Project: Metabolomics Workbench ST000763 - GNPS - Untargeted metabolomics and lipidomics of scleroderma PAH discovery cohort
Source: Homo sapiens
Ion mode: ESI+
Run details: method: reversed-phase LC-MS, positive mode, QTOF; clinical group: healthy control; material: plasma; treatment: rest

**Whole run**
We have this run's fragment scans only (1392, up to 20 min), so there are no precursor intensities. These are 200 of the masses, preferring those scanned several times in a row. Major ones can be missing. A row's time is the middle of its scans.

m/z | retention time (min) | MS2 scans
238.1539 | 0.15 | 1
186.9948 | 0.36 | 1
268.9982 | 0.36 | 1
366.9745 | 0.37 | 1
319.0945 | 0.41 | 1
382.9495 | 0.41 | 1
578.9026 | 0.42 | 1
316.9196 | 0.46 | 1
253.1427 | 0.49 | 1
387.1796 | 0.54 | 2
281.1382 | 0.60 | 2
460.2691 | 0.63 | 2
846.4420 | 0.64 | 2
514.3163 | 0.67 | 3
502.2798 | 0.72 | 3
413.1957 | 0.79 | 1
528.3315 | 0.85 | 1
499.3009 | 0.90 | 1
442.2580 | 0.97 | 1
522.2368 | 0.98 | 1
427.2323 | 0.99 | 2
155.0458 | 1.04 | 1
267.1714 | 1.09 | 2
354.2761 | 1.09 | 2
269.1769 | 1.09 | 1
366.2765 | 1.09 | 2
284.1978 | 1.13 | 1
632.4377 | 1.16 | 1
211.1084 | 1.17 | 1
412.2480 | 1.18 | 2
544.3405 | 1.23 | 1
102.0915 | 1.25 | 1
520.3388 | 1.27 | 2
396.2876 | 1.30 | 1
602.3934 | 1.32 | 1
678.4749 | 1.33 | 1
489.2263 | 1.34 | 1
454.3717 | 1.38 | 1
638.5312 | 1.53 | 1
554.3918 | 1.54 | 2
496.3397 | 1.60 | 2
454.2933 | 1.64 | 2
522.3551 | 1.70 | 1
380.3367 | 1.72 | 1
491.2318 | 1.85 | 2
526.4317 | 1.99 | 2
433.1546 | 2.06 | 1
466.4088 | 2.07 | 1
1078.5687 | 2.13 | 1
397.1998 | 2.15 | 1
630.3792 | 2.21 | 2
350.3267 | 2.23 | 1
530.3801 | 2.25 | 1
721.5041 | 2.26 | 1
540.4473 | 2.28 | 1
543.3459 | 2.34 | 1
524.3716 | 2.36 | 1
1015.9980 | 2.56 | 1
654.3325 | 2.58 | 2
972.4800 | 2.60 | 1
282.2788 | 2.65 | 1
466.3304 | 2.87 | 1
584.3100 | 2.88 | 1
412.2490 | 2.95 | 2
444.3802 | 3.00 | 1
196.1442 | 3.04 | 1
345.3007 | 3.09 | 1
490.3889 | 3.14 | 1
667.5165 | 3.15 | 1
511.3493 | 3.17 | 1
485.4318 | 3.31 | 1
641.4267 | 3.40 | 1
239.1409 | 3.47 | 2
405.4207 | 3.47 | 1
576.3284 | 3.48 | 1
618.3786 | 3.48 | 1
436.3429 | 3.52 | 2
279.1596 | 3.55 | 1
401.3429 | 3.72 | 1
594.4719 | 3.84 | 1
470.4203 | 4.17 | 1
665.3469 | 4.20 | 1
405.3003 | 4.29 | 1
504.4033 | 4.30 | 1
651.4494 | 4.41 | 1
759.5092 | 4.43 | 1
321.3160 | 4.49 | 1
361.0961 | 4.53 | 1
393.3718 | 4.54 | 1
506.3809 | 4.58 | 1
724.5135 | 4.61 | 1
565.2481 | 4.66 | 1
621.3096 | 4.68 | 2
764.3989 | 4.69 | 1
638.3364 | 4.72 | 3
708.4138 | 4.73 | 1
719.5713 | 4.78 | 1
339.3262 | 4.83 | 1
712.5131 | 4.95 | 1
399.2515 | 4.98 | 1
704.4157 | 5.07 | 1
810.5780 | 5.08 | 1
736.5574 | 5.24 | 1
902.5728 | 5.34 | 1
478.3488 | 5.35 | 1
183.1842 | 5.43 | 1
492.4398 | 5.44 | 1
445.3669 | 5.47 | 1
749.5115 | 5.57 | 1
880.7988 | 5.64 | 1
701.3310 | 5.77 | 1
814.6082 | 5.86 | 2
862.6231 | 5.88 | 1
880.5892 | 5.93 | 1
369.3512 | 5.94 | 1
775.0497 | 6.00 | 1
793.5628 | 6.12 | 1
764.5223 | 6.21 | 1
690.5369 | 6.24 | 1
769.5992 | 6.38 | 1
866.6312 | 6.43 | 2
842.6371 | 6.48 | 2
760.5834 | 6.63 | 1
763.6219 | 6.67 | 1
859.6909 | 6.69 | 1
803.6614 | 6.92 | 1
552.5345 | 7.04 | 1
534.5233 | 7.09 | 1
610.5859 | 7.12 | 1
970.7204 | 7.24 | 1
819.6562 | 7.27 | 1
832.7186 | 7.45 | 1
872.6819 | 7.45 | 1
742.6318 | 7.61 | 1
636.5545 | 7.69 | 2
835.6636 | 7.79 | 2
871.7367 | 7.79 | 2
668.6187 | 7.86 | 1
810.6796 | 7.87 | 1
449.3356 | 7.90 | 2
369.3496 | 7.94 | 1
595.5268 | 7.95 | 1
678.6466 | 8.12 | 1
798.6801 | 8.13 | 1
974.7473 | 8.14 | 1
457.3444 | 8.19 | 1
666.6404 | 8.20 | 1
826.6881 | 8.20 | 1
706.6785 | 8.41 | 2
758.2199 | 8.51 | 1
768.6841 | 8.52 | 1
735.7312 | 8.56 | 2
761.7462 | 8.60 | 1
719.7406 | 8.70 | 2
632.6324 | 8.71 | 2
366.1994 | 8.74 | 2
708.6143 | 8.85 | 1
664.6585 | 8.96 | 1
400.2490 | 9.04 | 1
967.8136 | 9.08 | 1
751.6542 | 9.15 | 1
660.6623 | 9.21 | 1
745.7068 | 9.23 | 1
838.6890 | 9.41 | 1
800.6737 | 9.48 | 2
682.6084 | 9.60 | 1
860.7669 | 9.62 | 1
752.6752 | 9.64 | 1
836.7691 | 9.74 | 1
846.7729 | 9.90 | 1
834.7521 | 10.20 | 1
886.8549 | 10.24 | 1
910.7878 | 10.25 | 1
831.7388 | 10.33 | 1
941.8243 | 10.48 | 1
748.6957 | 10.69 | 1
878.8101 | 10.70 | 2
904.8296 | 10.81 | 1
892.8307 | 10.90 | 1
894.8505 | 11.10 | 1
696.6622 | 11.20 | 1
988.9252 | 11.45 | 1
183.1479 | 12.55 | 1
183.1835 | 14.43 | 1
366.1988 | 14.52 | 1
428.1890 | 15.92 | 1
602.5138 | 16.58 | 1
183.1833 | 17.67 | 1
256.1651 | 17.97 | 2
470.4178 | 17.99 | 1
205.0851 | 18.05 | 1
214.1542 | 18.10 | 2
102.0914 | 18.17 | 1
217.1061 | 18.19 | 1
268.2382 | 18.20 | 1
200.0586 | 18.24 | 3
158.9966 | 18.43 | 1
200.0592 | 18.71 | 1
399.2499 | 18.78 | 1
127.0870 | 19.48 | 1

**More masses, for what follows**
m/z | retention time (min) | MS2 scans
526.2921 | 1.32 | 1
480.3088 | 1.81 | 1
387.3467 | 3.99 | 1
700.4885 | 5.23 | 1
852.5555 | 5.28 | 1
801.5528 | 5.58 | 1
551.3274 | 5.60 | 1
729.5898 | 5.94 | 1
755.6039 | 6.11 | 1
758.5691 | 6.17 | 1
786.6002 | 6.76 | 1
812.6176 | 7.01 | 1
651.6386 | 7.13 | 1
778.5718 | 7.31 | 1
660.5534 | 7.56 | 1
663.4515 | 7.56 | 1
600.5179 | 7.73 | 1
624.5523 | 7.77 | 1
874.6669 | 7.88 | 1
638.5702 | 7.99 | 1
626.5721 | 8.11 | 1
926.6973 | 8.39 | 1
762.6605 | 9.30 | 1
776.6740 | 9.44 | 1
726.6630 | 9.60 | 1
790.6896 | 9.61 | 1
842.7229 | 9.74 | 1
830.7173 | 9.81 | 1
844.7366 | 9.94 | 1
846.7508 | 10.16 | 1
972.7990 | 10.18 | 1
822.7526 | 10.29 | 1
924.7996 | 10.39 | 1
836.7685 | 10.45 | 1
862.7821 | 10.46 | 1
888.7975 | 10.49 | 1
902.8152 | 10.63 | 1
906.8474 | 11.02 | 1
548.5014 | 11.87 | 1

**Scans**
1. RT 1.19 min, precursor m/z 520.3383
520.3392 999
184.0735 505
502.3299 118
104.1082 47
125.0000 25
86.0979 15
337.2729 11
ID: Lipid: LPC 18:2 (C26H50NO7P, [M+H]+).
Fragment ions: 104.1082 C5H14NO+; 125.0000 C2H6O4P+; 184.0735 C5H15NO4P+; 502.3299 C26H49NO6P+; 520.3392 precursor

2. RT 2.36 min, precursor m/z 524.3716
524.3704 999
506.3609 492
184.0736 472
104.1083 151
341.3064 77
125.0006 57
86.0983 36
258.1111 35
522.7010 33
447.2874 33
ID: LPC 18:0, C26H54NO7P, [M+H]+; lysophosphatidylcholine by its class-specific fragments.
Fragment ions: 104.1083 C5H14NO+; 125.0006 C2H6O4P+; 184.0736 C5H15NO4P+; 341.3064 C21H41O3+; 447.2874 C23H44O6P+; 506.3609 C26H53NO6P+; 524.3704 precursor

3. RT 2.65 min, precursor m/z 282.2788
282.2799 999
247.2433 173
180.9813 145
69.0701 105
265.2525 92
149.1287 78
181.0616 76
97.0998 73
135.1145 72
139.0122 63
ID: Tentatively the lipid FA 18:1 amide (C18H35NO, [M+H]+).

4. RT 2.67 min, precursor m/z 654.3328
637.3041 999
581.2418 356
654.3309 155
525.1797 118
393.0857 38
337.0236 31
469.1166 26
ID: Tentatively CC(C)(C)c1ccc(OP2(=O)OCC3(CO2)COP(=O)(Oc2ccc(C(C)(C)C)cc2C(C)(C)C)OC3)c(C(C)(C)C)c1 (C33H50O8P2, [M+NH4]+). Estimated probability 0.63.
Candidates for C33H50O8P2 [M+NH4]+, with the chance of each: CC(C)(C)c1ccc(OP2(=O)OCC3(CO2)COP(=O)(Oc2ccc(C(C)(C)C)cc2C(C)(C)C)OC3)c(C(C)(C)C)c1 (0.63); other (0.37)
Fragment ions: 525.1797 C25H35O8P2+; 581.2418 C29H43O8P2+; 637.3041 C33H51O8P2+; 654.3309 precursor

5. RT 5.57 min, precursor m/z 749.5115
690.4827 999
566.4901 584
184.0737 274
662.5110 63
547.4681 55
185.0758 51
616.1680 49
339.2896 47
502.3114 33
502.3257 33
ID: Tentatively the lipid PS 32:2 (C38H70NO10P, [M+NH4]+). Estimated probability 0.61.
Fragment ions: 184.0737 C5H15NO4P+; 339.2896 C21H39O3+; 566.4901 C31H69NO5P+; 662.5110 C36H73NO7P+

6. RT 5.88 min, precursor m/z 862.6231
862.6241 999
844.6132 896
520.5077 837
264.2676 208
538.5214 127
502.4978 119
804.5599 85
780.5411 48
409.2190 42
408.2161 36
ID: Tentative: Hex2Cer 18:1;O2/16:0 (C46H87NO13, [M+H]+). Belongs to dihexosylceramide.
Fragment ions: 264.2676 C18H34N+; 502.4978 C34H64NO+; 520.5077 C34H66NO2+; 844.6132 C46H86NO12+; 862.6241 precursor

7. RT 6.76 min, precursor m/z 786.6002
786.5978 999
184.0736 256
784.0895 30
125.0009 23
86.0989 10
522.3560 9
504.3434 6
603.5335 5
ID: PC 36:2, C44H84NO8P, [M+H]+; phosphatidylcholine by its class-specific fragments.
Fragment ions: 125.0009 C2H6O4P+; 184.0736 C5H15NO4P+; 786.5978 precursor

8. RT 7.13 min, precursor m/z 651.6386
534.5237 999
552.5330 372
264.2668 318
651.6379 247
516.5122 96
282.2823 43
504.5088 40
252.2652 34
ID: [M+NH4]+ of Cer 41:2;O2, C41H79NO3. Estimated probability 0.91.
Fragment ions: 264.2668 C18H34N+; 534.5237 C35H68NO2+; 552.5330 C35H70NO3+; 651.6379 precursor

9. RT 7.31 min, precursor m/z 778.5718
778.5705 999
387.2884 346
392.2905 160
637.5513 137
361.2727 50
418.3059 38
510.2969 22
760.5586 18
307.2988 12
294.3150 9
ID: Tentatively the lipid PE O-40:6 (C45H80NO7P, [M+H]+). Estimated probability 0.55.
Fragment ions: 361.2727 C23H37O3+; 387.2884 C25H39O3+; 392.2905 C20H43NO4P+; 418.3059 C22H45NO4P+; 510.2969 C27H45NO6P+; 778.5705 precursor

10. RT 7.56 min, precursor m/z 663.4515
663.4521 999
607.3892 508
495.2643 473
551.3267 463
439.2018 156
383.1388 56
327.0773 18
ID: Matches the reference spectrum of Tris(2,4-di-tert-butylphenyl)phosphate. Formula C42H63O4P, ion [M+H]+, structure CC(C)(C)c1ccc(OP(=O)(Oc2ccc(C(C)(C)C)cc2C(C)(C)C)Oc2ccc(C(C)(C)C)cc2C(C)(C)C)c(C(C)(C)C)c1.
Fragment ions: 383.1388 C22H24O4P+; 439.2018 C26H32O4P+; 495.2643 C30H40O4P+; 551.3267 C34H48O4P+; 607.3892 C38H56O4P+; 663.4521 precursor

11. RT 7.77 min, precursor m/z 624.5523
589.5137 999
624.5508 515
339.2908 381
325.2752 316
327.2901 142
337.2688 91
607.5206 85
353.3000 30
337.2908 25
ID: diacylglycerol; DG 35:2; C38H70O5; [M+NH4]+.
Fragment ions: 325.2752 C20H37O3+; 327.2901 C20H39O3+; 339.2908 C21H39O3+; 624.5508 precursor

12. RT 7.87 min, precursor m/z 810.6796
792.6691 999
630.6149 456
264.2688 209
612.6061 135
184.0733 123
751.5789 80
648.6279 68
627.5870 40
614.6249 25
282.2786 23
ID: Tentatively the lipid HexCer 42:2;O2 (C48H91NO8, [M+H]+). Estimated probability 0.55.
Fragment ions: 264.2688 C18H34N+; 612.6061 C42H78NO+; 630.6149 C42H80NO2+; 648.6279 C42H82NO3+; 792.6691 C48H90NO7+

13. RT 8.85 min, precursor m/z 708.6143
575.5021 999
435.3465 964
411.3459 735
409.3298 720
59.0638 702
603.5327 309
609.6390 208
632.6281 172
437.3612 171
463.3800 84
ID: Lipid: TG 40:2 (C43H78O6, [M+NH4]+).
Fragment ions: 409.3298 C25H45O4+; 411.3459 C25H47O4+; 435.3465 C27H47O4+; 437.3612 C27H49O4+; 463.3800 C29H51O4+; 575.5021 C37H67O4+; 603.5327 C39H71O4+

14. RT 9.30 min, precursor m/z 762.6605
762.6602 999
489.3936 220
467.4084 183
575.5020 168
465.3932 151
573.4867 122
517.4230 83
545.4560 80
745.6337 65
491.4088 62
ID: Level 3: TG 44:3 | C47H84O6 | [M+NH4]+.
Fragment ions: 465.3932 C29H53O4+; 467.4084 C29H55O4+; 489.3936 C31H53O4+; 491.4088 C31H55O4+; 517.4230 C33H57O4+; 545.4560 C35H61O4+; 573.4867 C37H65O4+; 575.5020 C37H67O4+; 745.6337 C47H85O6+; 762.6602 precursor

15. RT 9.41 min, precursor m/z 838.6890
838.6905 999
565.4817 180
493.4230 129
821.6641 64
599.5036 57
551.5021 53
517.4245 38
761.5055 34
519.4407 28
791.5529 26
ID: Lipid: TG 50:7 (C53H88O6, [M+NH4]+).
Fragment ions: 493.4230 C31H57O4+; 517.4245 C33H57O4+; 519.4407 C33H59O4+; 551.5021 C35H67O4+; 565.4817 C35H65O5+; 599.5036 C39H67O4+; 821.6641 C53H89O6+; 838.6905 precursor

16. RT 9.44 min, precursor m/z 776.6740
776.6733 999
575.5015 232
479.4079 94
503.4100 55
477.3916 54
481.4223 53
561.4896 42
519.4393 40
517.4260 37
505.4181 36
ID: triacylglycerol; TG 45:3; C48H86O6; [M+NH4]+.
Fragment ions: 477.3916 C30H53O4+; 479.4079 C30H55O4+; 481.4223 C30H57O4+; 503.4100 C32H55O4+; 517.4260 C33H57O4+; 519.4393 C33H59O4+; 561.4896 C36H65O4+; 575.5015 C37H67O4+; 776.6733 precursor

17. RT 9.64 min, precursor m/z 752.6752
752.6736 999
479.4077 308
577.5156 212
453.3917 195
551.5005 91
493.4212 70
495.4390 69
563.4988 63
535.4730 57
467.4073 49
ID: Lipid: TG 43:1 (C46H86O6, [M+NH4]+).
Fragment ions: 453.3917 C28H53O4+; 467.4073 C29H55O4+; 479.4077 C30H55O4+; 495.4390 C31H59O4+; 535.4730 C34H63O4+; 551.5005 C35H67O4+; 577.5156 C37H69O4+; 752.6736 precursor

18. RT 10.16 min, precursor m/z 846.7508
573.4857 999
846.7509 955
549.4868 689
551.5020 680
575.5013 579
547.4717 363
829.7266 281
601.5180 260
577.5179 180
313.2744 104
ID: triacylglycerol; TG 50:3; C53H96O6; [M+NH4]+.
Fragment ions: 313.2744 C19H37O3+; 547.4717 C35H63O4+; 549.4868 C35H65O4+; 551.5020 C35H67O4+; 573.4857 C37H65O4+; 575.5013 C37H67O4+; 577.5179 C37H69O4+; 601.5180 C39H69O4+; 829.7266 C53H97O6+; 846.7509 precursor

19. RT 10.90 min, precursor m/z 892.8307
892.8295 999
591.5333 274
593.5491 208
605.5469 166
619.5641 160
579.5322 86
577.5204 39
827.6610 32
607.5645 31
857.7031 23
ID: Lipid: TG 53:1 (C56H106O6, [M+NH4]+).
Fragment ions: 577.5204 C37H69O4+; 579.5322 C37H71O4+; 591.5333 C38H71O4+; 593.5491 C38H73O4+; 605.5469 C39H73O4+; 607.5645 C39H75O4+; 619.5641 C40H75O4+; 892.8295 precursor

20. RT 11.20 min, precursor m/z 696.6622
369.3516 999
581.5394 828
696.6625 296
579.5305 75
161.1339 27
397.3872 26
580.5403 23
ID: Lipid: CE 20:1 (C47H82O2, [M+NH4]+).
Fragment ions: 369.3516 C27H45+; 696.6625 precursor

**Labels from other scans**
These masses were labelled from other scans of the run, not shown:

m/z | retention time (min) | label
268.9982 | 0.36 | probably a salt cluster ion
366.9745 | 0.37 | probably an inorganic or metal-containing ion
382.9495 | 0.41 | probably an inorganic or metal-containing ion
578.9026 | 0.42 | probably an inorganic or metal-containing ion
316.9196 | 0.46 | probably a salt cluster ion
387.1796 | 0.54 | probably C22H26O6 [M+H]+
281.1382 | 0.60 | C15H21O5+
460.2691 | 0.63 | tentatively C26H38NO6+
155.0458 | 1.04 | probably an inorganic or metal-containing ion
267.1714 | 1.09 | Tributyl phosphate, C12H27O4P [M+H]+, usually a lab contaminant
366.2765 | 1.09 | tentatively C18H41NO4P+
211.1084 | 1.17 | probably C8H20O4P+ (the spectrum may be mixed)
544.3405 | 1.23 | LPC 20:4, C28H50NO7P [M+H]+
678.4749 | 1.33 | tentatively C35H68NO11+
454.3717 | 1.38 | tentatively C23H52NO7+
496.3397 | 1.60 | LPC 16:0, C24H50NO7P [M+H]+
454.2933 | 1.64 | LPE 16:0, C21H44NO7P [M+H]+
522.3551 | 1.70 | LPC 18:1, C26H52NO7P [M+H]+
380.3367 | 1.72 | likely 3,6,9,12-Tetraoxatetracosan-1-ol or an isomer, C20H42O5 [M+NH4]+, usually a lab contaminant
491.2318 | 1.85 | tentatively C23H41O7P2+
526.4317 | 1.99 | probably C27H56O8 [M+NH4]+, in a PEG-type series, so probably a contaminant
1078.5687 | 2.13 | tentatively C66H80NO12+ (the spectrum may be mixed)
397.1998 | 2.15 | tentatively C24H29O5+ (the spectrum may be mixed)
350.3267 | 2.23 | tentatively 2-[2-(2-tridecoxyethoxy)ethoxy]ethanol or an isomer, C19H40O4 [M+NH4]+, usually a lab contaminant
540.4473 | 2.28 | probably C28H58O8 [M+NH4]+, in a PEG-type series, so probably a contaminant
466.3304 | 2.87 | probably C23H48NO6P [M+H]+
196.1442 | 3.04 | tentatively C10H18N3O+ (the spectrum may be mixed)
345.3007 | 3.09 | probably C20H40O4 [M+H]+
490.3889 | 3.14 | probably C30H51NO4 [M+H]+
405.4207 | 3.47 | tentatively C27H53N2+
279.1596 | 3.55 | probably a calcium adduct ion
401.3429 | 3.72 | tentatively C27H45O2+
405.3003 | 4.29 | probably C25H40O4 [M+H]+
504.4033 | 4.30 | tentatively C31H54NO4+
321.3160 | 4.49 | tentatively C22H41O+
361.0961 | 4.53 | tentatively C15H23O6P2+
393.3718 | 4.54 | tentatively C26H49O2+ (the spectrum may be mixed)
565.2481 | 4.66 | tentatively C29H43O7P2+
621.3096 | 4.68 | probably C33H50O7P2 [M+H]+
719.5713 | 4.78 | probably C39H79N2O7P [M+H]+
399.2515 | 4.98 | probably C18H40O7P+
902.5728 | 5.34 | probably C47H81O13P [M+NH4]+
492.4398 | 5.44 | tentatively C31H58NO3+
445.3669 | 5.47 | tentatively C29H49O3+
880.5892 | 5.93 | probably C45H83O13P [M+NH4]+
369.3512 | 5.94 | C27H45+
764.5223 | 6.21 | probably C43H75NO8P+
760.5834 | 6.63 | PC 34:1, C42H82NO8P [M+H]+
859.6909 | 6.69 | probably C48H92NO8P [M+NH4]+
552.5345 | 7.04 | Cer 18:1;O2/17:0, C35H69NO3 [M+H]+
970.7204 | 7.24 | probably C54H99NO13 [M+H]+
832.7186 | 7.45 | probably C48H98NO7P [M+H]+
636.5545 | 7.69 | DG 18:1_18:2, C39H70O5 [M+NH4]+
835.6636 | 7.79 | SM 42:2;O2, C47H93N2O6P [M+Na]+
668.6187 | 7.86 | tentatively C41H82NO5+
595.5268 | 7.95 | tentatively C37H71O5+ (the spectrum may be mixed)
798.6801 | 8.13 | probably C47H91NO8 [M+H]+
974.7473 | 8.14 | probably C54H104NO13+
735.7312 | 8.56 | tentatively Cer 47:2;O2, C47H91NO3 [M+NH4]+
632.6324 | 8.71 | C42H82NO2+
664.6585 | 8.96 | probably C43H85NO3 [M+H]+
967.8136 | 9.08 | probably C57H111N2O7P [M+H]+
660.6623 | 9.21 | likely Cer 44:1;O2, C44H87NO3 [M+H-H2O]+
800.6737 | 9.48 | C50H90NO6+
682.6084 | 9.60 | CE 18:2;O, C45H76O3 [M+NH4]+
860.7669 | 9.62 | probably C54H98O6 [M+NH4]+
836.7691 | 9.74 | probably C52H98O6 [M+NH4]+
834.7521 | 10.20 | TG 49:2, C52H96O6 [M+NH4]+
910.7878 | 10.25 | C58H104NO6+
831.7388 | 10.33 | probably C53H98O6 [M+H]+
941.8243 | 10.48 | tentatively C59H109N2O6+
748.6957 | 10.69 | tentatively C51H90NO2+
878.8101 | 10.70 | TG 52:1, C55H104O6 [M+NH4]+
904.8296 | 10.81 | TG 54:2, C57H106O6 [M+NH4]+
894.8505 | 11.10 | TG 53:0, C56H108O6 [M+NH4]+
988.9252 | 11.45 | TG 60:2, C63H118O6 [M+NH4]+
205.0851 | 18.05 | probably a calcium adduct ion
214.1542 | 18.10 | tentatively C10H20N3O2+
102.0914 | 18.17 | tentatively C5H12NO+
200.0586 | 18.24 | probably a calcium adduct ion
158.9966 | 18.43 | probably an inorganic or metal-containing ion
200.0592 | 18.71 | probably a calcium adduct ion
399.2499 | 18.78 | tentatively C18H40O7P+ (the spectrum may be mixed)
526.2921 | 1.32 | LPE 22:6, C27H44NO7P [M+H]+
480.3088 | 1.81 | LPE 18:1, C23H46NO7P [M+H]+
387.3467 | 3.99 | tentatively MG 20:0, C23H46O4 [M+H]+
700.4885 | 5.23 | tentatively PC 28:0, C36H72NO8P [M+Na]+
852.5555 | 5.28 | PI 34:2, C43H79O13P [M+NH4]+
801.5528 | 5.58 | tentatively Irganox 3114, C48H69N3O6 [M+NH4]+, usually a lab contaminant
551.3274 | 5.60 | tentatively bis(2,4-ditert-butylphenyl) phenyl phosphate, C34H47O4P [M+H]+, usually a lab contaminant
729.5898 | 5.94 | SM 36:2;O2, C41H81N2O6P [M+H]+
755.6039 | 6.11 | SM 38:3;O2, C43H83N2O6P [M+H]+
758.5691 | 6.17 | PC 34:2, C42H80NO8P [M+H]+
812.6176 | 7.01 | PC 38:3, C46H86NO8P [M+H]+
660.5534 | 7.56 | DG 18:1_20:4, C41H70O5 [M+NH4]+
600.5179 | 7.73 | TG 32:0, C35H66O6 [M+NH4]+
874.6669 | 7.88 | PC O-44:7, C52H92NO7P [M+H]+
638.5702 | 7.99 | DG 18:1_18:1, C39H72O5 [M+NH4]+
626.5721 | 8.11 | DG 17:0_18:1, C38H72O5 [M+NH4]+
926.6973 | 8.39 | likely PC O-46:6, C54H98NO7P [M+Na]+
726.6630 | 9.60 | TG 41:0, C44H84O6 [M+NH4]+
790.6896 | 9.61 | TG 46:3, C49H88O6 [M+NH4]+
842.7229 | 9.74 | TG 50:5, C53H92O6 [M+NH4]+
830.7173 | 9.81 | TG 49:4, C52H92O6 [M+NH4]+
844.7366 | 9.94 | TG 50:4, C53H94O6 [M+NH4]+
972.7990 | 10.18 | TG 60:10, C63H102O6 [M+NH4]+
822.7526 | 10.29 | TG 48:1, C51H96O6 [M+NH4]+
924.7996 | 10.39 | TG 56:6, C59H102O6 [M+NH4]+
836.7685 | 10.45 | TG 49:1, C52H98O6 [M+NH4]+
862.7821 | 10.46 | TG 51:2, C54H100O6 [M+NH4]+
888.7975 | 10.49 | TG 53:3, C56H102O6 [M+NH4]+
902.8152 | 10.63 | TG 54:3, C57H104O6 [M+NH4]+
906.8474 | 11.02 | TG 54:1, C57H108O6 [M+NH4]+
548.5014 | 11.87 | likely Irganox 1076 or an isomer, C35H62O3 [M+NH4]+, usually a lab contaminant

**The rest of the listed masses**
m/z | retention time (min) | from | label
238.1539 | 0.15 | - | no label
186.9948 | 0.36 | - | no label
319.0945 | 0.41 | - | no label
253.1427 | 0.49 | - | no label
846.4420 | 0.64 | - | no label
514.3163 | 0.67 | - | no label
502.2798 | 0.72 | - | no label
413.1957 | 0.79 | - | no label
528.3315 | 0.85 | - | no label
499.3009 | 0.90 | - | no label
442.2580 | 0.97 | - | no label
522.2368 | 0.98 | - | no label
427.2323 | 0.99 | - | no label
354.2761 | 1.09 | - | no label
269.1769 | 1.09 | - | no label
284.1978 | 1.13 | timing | probably [M+NH4]+ of the molecule that gives 267.1714 (Tributyl phosphate), usually a lab contaminant
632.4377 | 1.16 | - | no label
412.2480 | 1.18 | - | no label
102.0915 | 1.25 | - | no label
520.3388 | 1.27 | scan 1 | LPC 18:2, C26H50NO7P [M+H]+
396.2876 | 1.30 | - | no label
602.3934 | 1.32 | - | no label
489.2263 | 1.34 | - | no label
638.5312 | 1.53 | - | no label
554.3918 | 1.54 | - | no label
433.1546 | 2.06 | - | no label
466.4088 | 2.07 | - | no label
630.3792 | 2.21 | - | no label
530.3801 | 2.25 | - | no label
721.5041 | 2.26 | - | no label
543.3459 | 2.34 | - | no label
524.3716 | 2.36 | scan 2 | LPC 18:0, C26H54NO7P [M+H]+
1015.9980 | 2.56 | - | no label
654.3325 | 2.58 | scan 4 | tentatively CC(C)(C)c1ccc(OP2(=O)OCC3(CO2)COP(=O)(Oc2ccc(C(C)(C)C)cc2C(C)(C)C)OC3)c(C(C)(C)C)c1, C33H50O8P2 [M+NH4]+, usually a lab contaminant
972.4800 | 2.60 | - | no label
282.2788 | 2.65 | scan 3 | tentatively FA 18:1 amide, C18H35NO [M+H]+, usually a lab contaminant
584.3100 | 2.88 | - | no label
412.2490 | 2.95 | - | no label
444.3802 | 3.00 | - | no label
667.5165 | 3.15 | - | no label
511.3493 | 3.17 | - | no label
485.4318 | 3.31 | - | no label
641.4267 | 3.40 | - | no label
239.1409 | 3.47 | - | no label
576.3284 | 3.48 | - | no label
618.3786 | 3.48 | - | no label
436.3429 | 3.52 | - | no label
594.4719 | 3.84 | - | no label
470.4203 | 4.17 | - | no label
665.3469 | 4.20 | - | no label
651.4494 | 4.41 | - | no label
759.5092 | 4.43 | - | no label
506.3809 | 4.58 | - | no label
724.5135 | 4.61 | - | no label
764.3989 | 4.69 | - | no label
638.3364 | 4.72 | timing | probably [M+NH4]+ of the molecule that gives 621.3096 (C33H50O7P2)
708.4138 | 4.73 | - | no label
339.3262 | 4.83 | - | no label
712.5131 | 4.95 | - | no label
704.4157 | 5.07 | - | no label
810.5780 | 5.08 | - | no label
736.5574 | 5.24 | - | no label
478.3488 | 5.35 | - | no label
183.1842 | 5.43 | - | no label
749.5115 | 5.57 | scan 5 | tentatively PS 32:2, C38H70NO10P [M+NH4]+
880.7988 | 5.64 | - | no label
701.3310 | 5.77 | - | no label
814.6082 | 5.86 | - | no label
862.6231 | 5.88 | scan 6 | tentatively Hex2Cer 18:1;O2/16:0 or an isomer, C46H87NO13 [M+H]+
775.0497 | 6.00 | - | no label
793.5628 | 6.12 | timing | probably [M+K]+ of the molecule that gives 755.6039 (SM 38:3;O2)
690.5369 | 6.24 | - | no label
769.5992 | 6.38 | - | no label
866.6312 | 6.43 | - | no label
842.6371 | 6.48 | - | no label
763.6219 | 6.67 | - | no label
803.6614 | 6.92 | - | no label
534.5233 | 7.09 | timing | probably [M+H-H2O]+ of the molecule that gives 552.5345 (Cer 18:1;O2/17:0)
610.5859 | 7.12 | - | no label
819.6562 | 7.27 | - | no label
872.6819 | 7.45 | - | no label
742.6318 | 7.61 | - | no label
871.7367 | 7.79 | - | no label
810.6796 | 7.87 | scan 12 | tentatively HexCer 42:2;O2, C48H91NO8 [M+H]+
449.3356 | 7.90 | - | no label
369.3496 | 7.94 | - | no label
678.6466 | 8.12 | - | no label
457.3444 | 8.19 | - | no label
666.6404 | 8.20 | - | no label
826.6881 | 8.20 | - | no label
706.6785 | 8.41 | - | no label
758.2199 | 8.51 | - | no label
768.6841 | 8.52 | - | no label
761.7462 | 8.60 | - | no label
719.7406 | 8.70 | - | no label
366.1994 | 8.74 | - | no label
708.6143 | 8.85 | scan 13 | TG 40:2, C43H78O6 [M+NH4]+
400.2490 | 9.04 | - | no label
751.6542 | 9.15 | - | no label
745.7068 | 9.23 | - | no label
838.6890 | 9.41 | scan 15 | TG 50:7, C53H88O6 [M+NH4]+
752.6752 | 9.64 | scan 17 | TG 43:1, C46H86O6 [M+NH4]+
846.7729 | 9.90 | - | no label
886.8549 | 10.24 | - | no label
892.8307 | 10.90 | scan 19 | TG 53:1, C56H106O6 [M+NH4]+
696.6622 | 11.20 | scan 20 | CE 20:1, C47H82O2 [M+NH4]+
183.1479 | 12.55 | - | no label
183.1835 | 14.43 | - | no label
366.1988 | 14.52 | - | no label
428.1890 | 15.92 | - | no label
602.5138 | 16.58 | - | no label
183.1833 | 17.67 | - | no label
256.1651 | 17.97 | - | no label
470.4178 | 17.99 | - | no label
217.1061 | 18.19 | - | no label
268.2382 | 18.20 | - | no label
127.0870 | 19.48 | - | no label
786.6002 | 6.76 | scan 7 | PC 36:2, C44H84NO8P [M+H]+
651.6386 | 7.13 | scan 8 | Cer 41:2;O2, C41H79NO3 [M+NH4]+
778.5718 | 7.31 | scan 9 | tentatively PE O-40:6, C45H80NO7P [M+H]+
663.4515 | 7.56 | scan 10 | putatively Tris(2,4-di-tert-butylphenyl)phosphate, C42H63O4P [M+H]+, usually a lab contaminant
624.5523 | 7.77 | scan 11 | DG 35:2, C38H70O5 [M+NH4]+
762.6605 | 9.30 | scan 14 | TG 44:3, C47H84O6 [M+NH4]+
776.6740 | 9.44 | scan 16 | TG 45:3, C48H86O6 [M+NH4]+
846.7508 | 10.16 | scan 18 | TG 50:3, C53H96O6 [M+NH4]+

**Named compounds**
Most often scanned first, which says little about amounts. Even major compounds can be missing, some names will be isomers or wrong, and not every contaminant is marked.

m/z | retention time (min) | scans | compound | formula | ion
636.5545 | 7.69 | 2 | DG 18:1_18:2 | C39H70O5 | [M+NH4]+
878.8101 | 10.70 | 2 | TG 52:1 | C55H104O6 | [M+NH4]+
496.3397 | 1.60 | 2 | LPC 16:0 | C24H50NO7P | [M+H]+
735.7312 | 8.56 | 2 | tentatively Cer 47:2;O2 | C47H91NO3 | [M+NH4]+
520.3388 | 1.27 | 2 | LPC 18:2 | C26H50NO7P | [M+H]+
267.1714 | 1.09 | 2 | Tributyl phosphate, usually a lab contaminant | C12H27O4P | [M+H]+
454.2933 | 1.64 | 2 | LPE 16:0 | C21H44NO7P | [M+H]+
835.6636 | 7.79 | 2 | SM 42:2;O2 | C47H93N2O6P | [M+Na]+
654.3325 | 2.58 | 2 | tentatively CC(C)(C)c1ccc(OP2(=O)OCC3(CO2)COP(=O)(Oc2ccc(C(C)(C)C)cc2C(C)(C)C)OC3)c(C(C)(C)C)c1, usually a lab contaminant | C33H50O8P2 | [M+NH4]+
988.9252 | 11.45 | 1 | TG 60:2 | C63H118O6 | [M+NH4]+
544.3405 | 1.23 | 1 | LPC 20:4 | C28H50NO7P | [M+H]+
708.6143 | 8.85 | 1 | TG 40:2 | C43H78O6 | [M+NH4]+
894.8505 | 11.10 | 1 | TG 53:0 | C56H108O6 | [M+NH4]+
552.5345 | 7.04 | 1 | Cer 18:1;O2/17:0 | C35H69NO3 | [M+H]+
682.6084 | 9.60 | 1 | CE 18:2;O | C45H76O3 | [M+NH4]+
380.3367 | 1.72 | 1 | likely 3,6,9,12-Tetraoxatetracosan-1-ol or an isomer, usually a lab contaminant | C20H42O5 | [M+NH4]+
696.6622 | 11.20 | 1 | CE 20:1 | C47H82O2 | [M+NH4]+
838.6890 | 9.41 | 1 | TG 50:7 | C53H88O6 | [M+NH4]+
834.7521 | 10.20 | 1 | TG 49:2 | C52H96O6 | [M+NH4]+
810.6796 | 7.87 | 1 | tentatively HexCer 42:2;O2 | C48H91NO8 | [M+H]+
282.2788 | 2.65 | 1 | tentatively FA 18:1 amide, usually a lab contaminant | C18H35NO | [M+H]+
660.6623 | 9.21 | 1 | likely Cer 44:1;O2 | C44H87NO3 | [M+H-H2O]+
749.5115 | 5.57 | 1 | tentatively PS 32:2 | C38H70NO10P | [M+NH4]+
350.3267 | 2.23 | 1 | tentatively 2-[2-(2-tridecoxyethoxy)ethoxy]ethanol or an isomer, usually a lab contaminant | C19H40O4 | [M+NH4]+
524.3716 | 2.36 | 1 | LPC 18:0 | C26H54NO7P | [M+H]+
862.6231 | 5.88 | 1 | tentatively Hex2Cer 18:1;O2/16:0 or an isomer | C46H87NO13 | [M+H]+
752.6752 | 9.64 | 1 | TG 43:1 | C46H86O6 | [M+NH4]+
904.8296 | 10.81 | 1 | TG 54:2 | C57H106O6 | [M+NH4]+
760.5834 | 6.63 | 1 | PC 34:1 | C42H82NO8P | [M+H]+
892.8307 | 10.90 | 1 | TG 53:1 | C56H106O6 | [M+NH4]+
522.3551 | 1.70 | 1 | LPC 18:1 | C26H52NO7P | [M+H]+
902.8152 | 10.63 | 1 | TG 54:3 | C57H104O6 | [M+NH4]+
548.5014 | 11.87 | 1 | likely Irganox 1076 or an isomer, usually a lab contaminant | C35H62O3 | [M+NH4]+
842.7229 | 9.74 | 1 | TG 50:5 | C53H92O6 | [M+NH4]+
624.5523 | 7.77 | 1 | DG 35:2 | C38H70O5 | [M+NH4]+
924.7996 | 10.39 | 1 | TG 56:6 | C59H102O6 | [M+NH4]+
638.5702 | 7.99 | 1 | DG 18:1_18:1 | C39H72O5 | [M+NH4]+
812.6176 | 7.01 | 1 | PC 38:3 | C46H86NO8P | [M+H]+
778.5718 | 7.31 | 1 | tentatively PE O-40:6 | C45H80NO7P | [M+H]+
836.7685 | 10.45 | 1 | TG 49:1 | C52H98O6 | [M+NH4]+
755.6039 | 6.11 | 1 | SM 38:3;O2 | C43H83N2O6P | [M+H]+
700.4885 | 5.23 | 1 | tentatively PC 28:0 | C36H72NO8P | [M+Na]+
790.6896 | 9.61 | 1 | TG 46:3 | C49H88O6 | [M+NH4]+
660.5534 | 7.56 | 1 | DG 18:1_20:4 | C41H70O5 | [M+NH4]+
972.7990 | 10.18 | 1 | TG 60:10 | C63H102O6 | [M+NH4]+
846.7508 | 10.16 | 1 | TG 50:3 | C53H96O6 | [M+NH4]+
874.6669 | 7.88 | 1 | PC O-44:7 | C52H92NO7P | [M+H]+
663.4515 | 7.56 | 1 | putatively Tris(2,4-di-tert-butylphenyl)phosphate, usually a lab contaminant | C42H63O4P | [M+H]+
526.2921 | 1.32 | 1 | LPE 22:6 | C27H44NO7P | [M+H]+
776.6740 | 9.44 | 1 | TG 45:3 | C48H86O6 | [M+NH4]+
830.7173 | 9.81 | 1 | TG 49:4 | C52H92O6 | [M+NH4]+
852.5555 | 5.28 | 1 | PI 34:2 | C43H79O13P | [M+NH4]+
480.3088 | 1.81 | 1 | LPE 18:1 | C23H46NO7P | [M+H]+
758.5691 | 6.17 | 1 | PC 34:2 | C42H80NO8P | [M+H]+
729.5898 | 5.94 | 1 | SM 36:2;O2 | C41H81N2O6P | [M+H]+
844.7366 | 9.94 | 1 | TG 50:4 | C53H94O6 | [M+NH4]+
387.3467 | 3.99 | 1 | tentatively MG 20:0 | C23H46O4 | [M+H]+
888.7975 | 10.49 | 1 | TG 53:3 | C56H102O6 | [M+NH4]+
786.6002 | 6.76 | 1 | PC 36:2 | C44H84NO8P | [M+H]+
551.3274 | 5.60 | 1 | tentatively bis(2,4-ditert-butylphenyl) phenyl phosphate, usually a lab contaminant | C34H47O4P | [M+H]+
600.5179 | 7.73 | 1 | TG 32:0 | C35H66O6 | [M+NH4]+
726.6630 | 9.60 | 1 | TG 41:0 | C44H84O6 | [M+NH4]+
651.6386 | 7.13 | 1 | Cer 41:2;O2 | C41H79NO3 | [M+NH4]+
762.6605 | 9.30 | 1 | TG 44:3 | C47H84O6 | [M+NH4]+
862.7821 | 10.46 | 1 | TG 51:2 | C54H100O6 | [M+NH4]+
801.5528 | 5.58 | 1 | tentatively Irganox 3114, usually a lab contaminant | C48H69N3O6 | [M+NH4]+
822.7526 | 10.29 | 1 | TG 48:1 | C51H96O6 | [M+NH4]+
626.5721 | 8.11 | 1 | DG 17:0_18:1 | C38H72O5 | [M+NH4]+
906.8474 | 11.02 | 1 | TG 54:1 | C57H108O6 | [M+NH4]+
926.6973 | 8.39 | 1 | likely PC O-46:6 | C54H98NO7P | [M+Na]+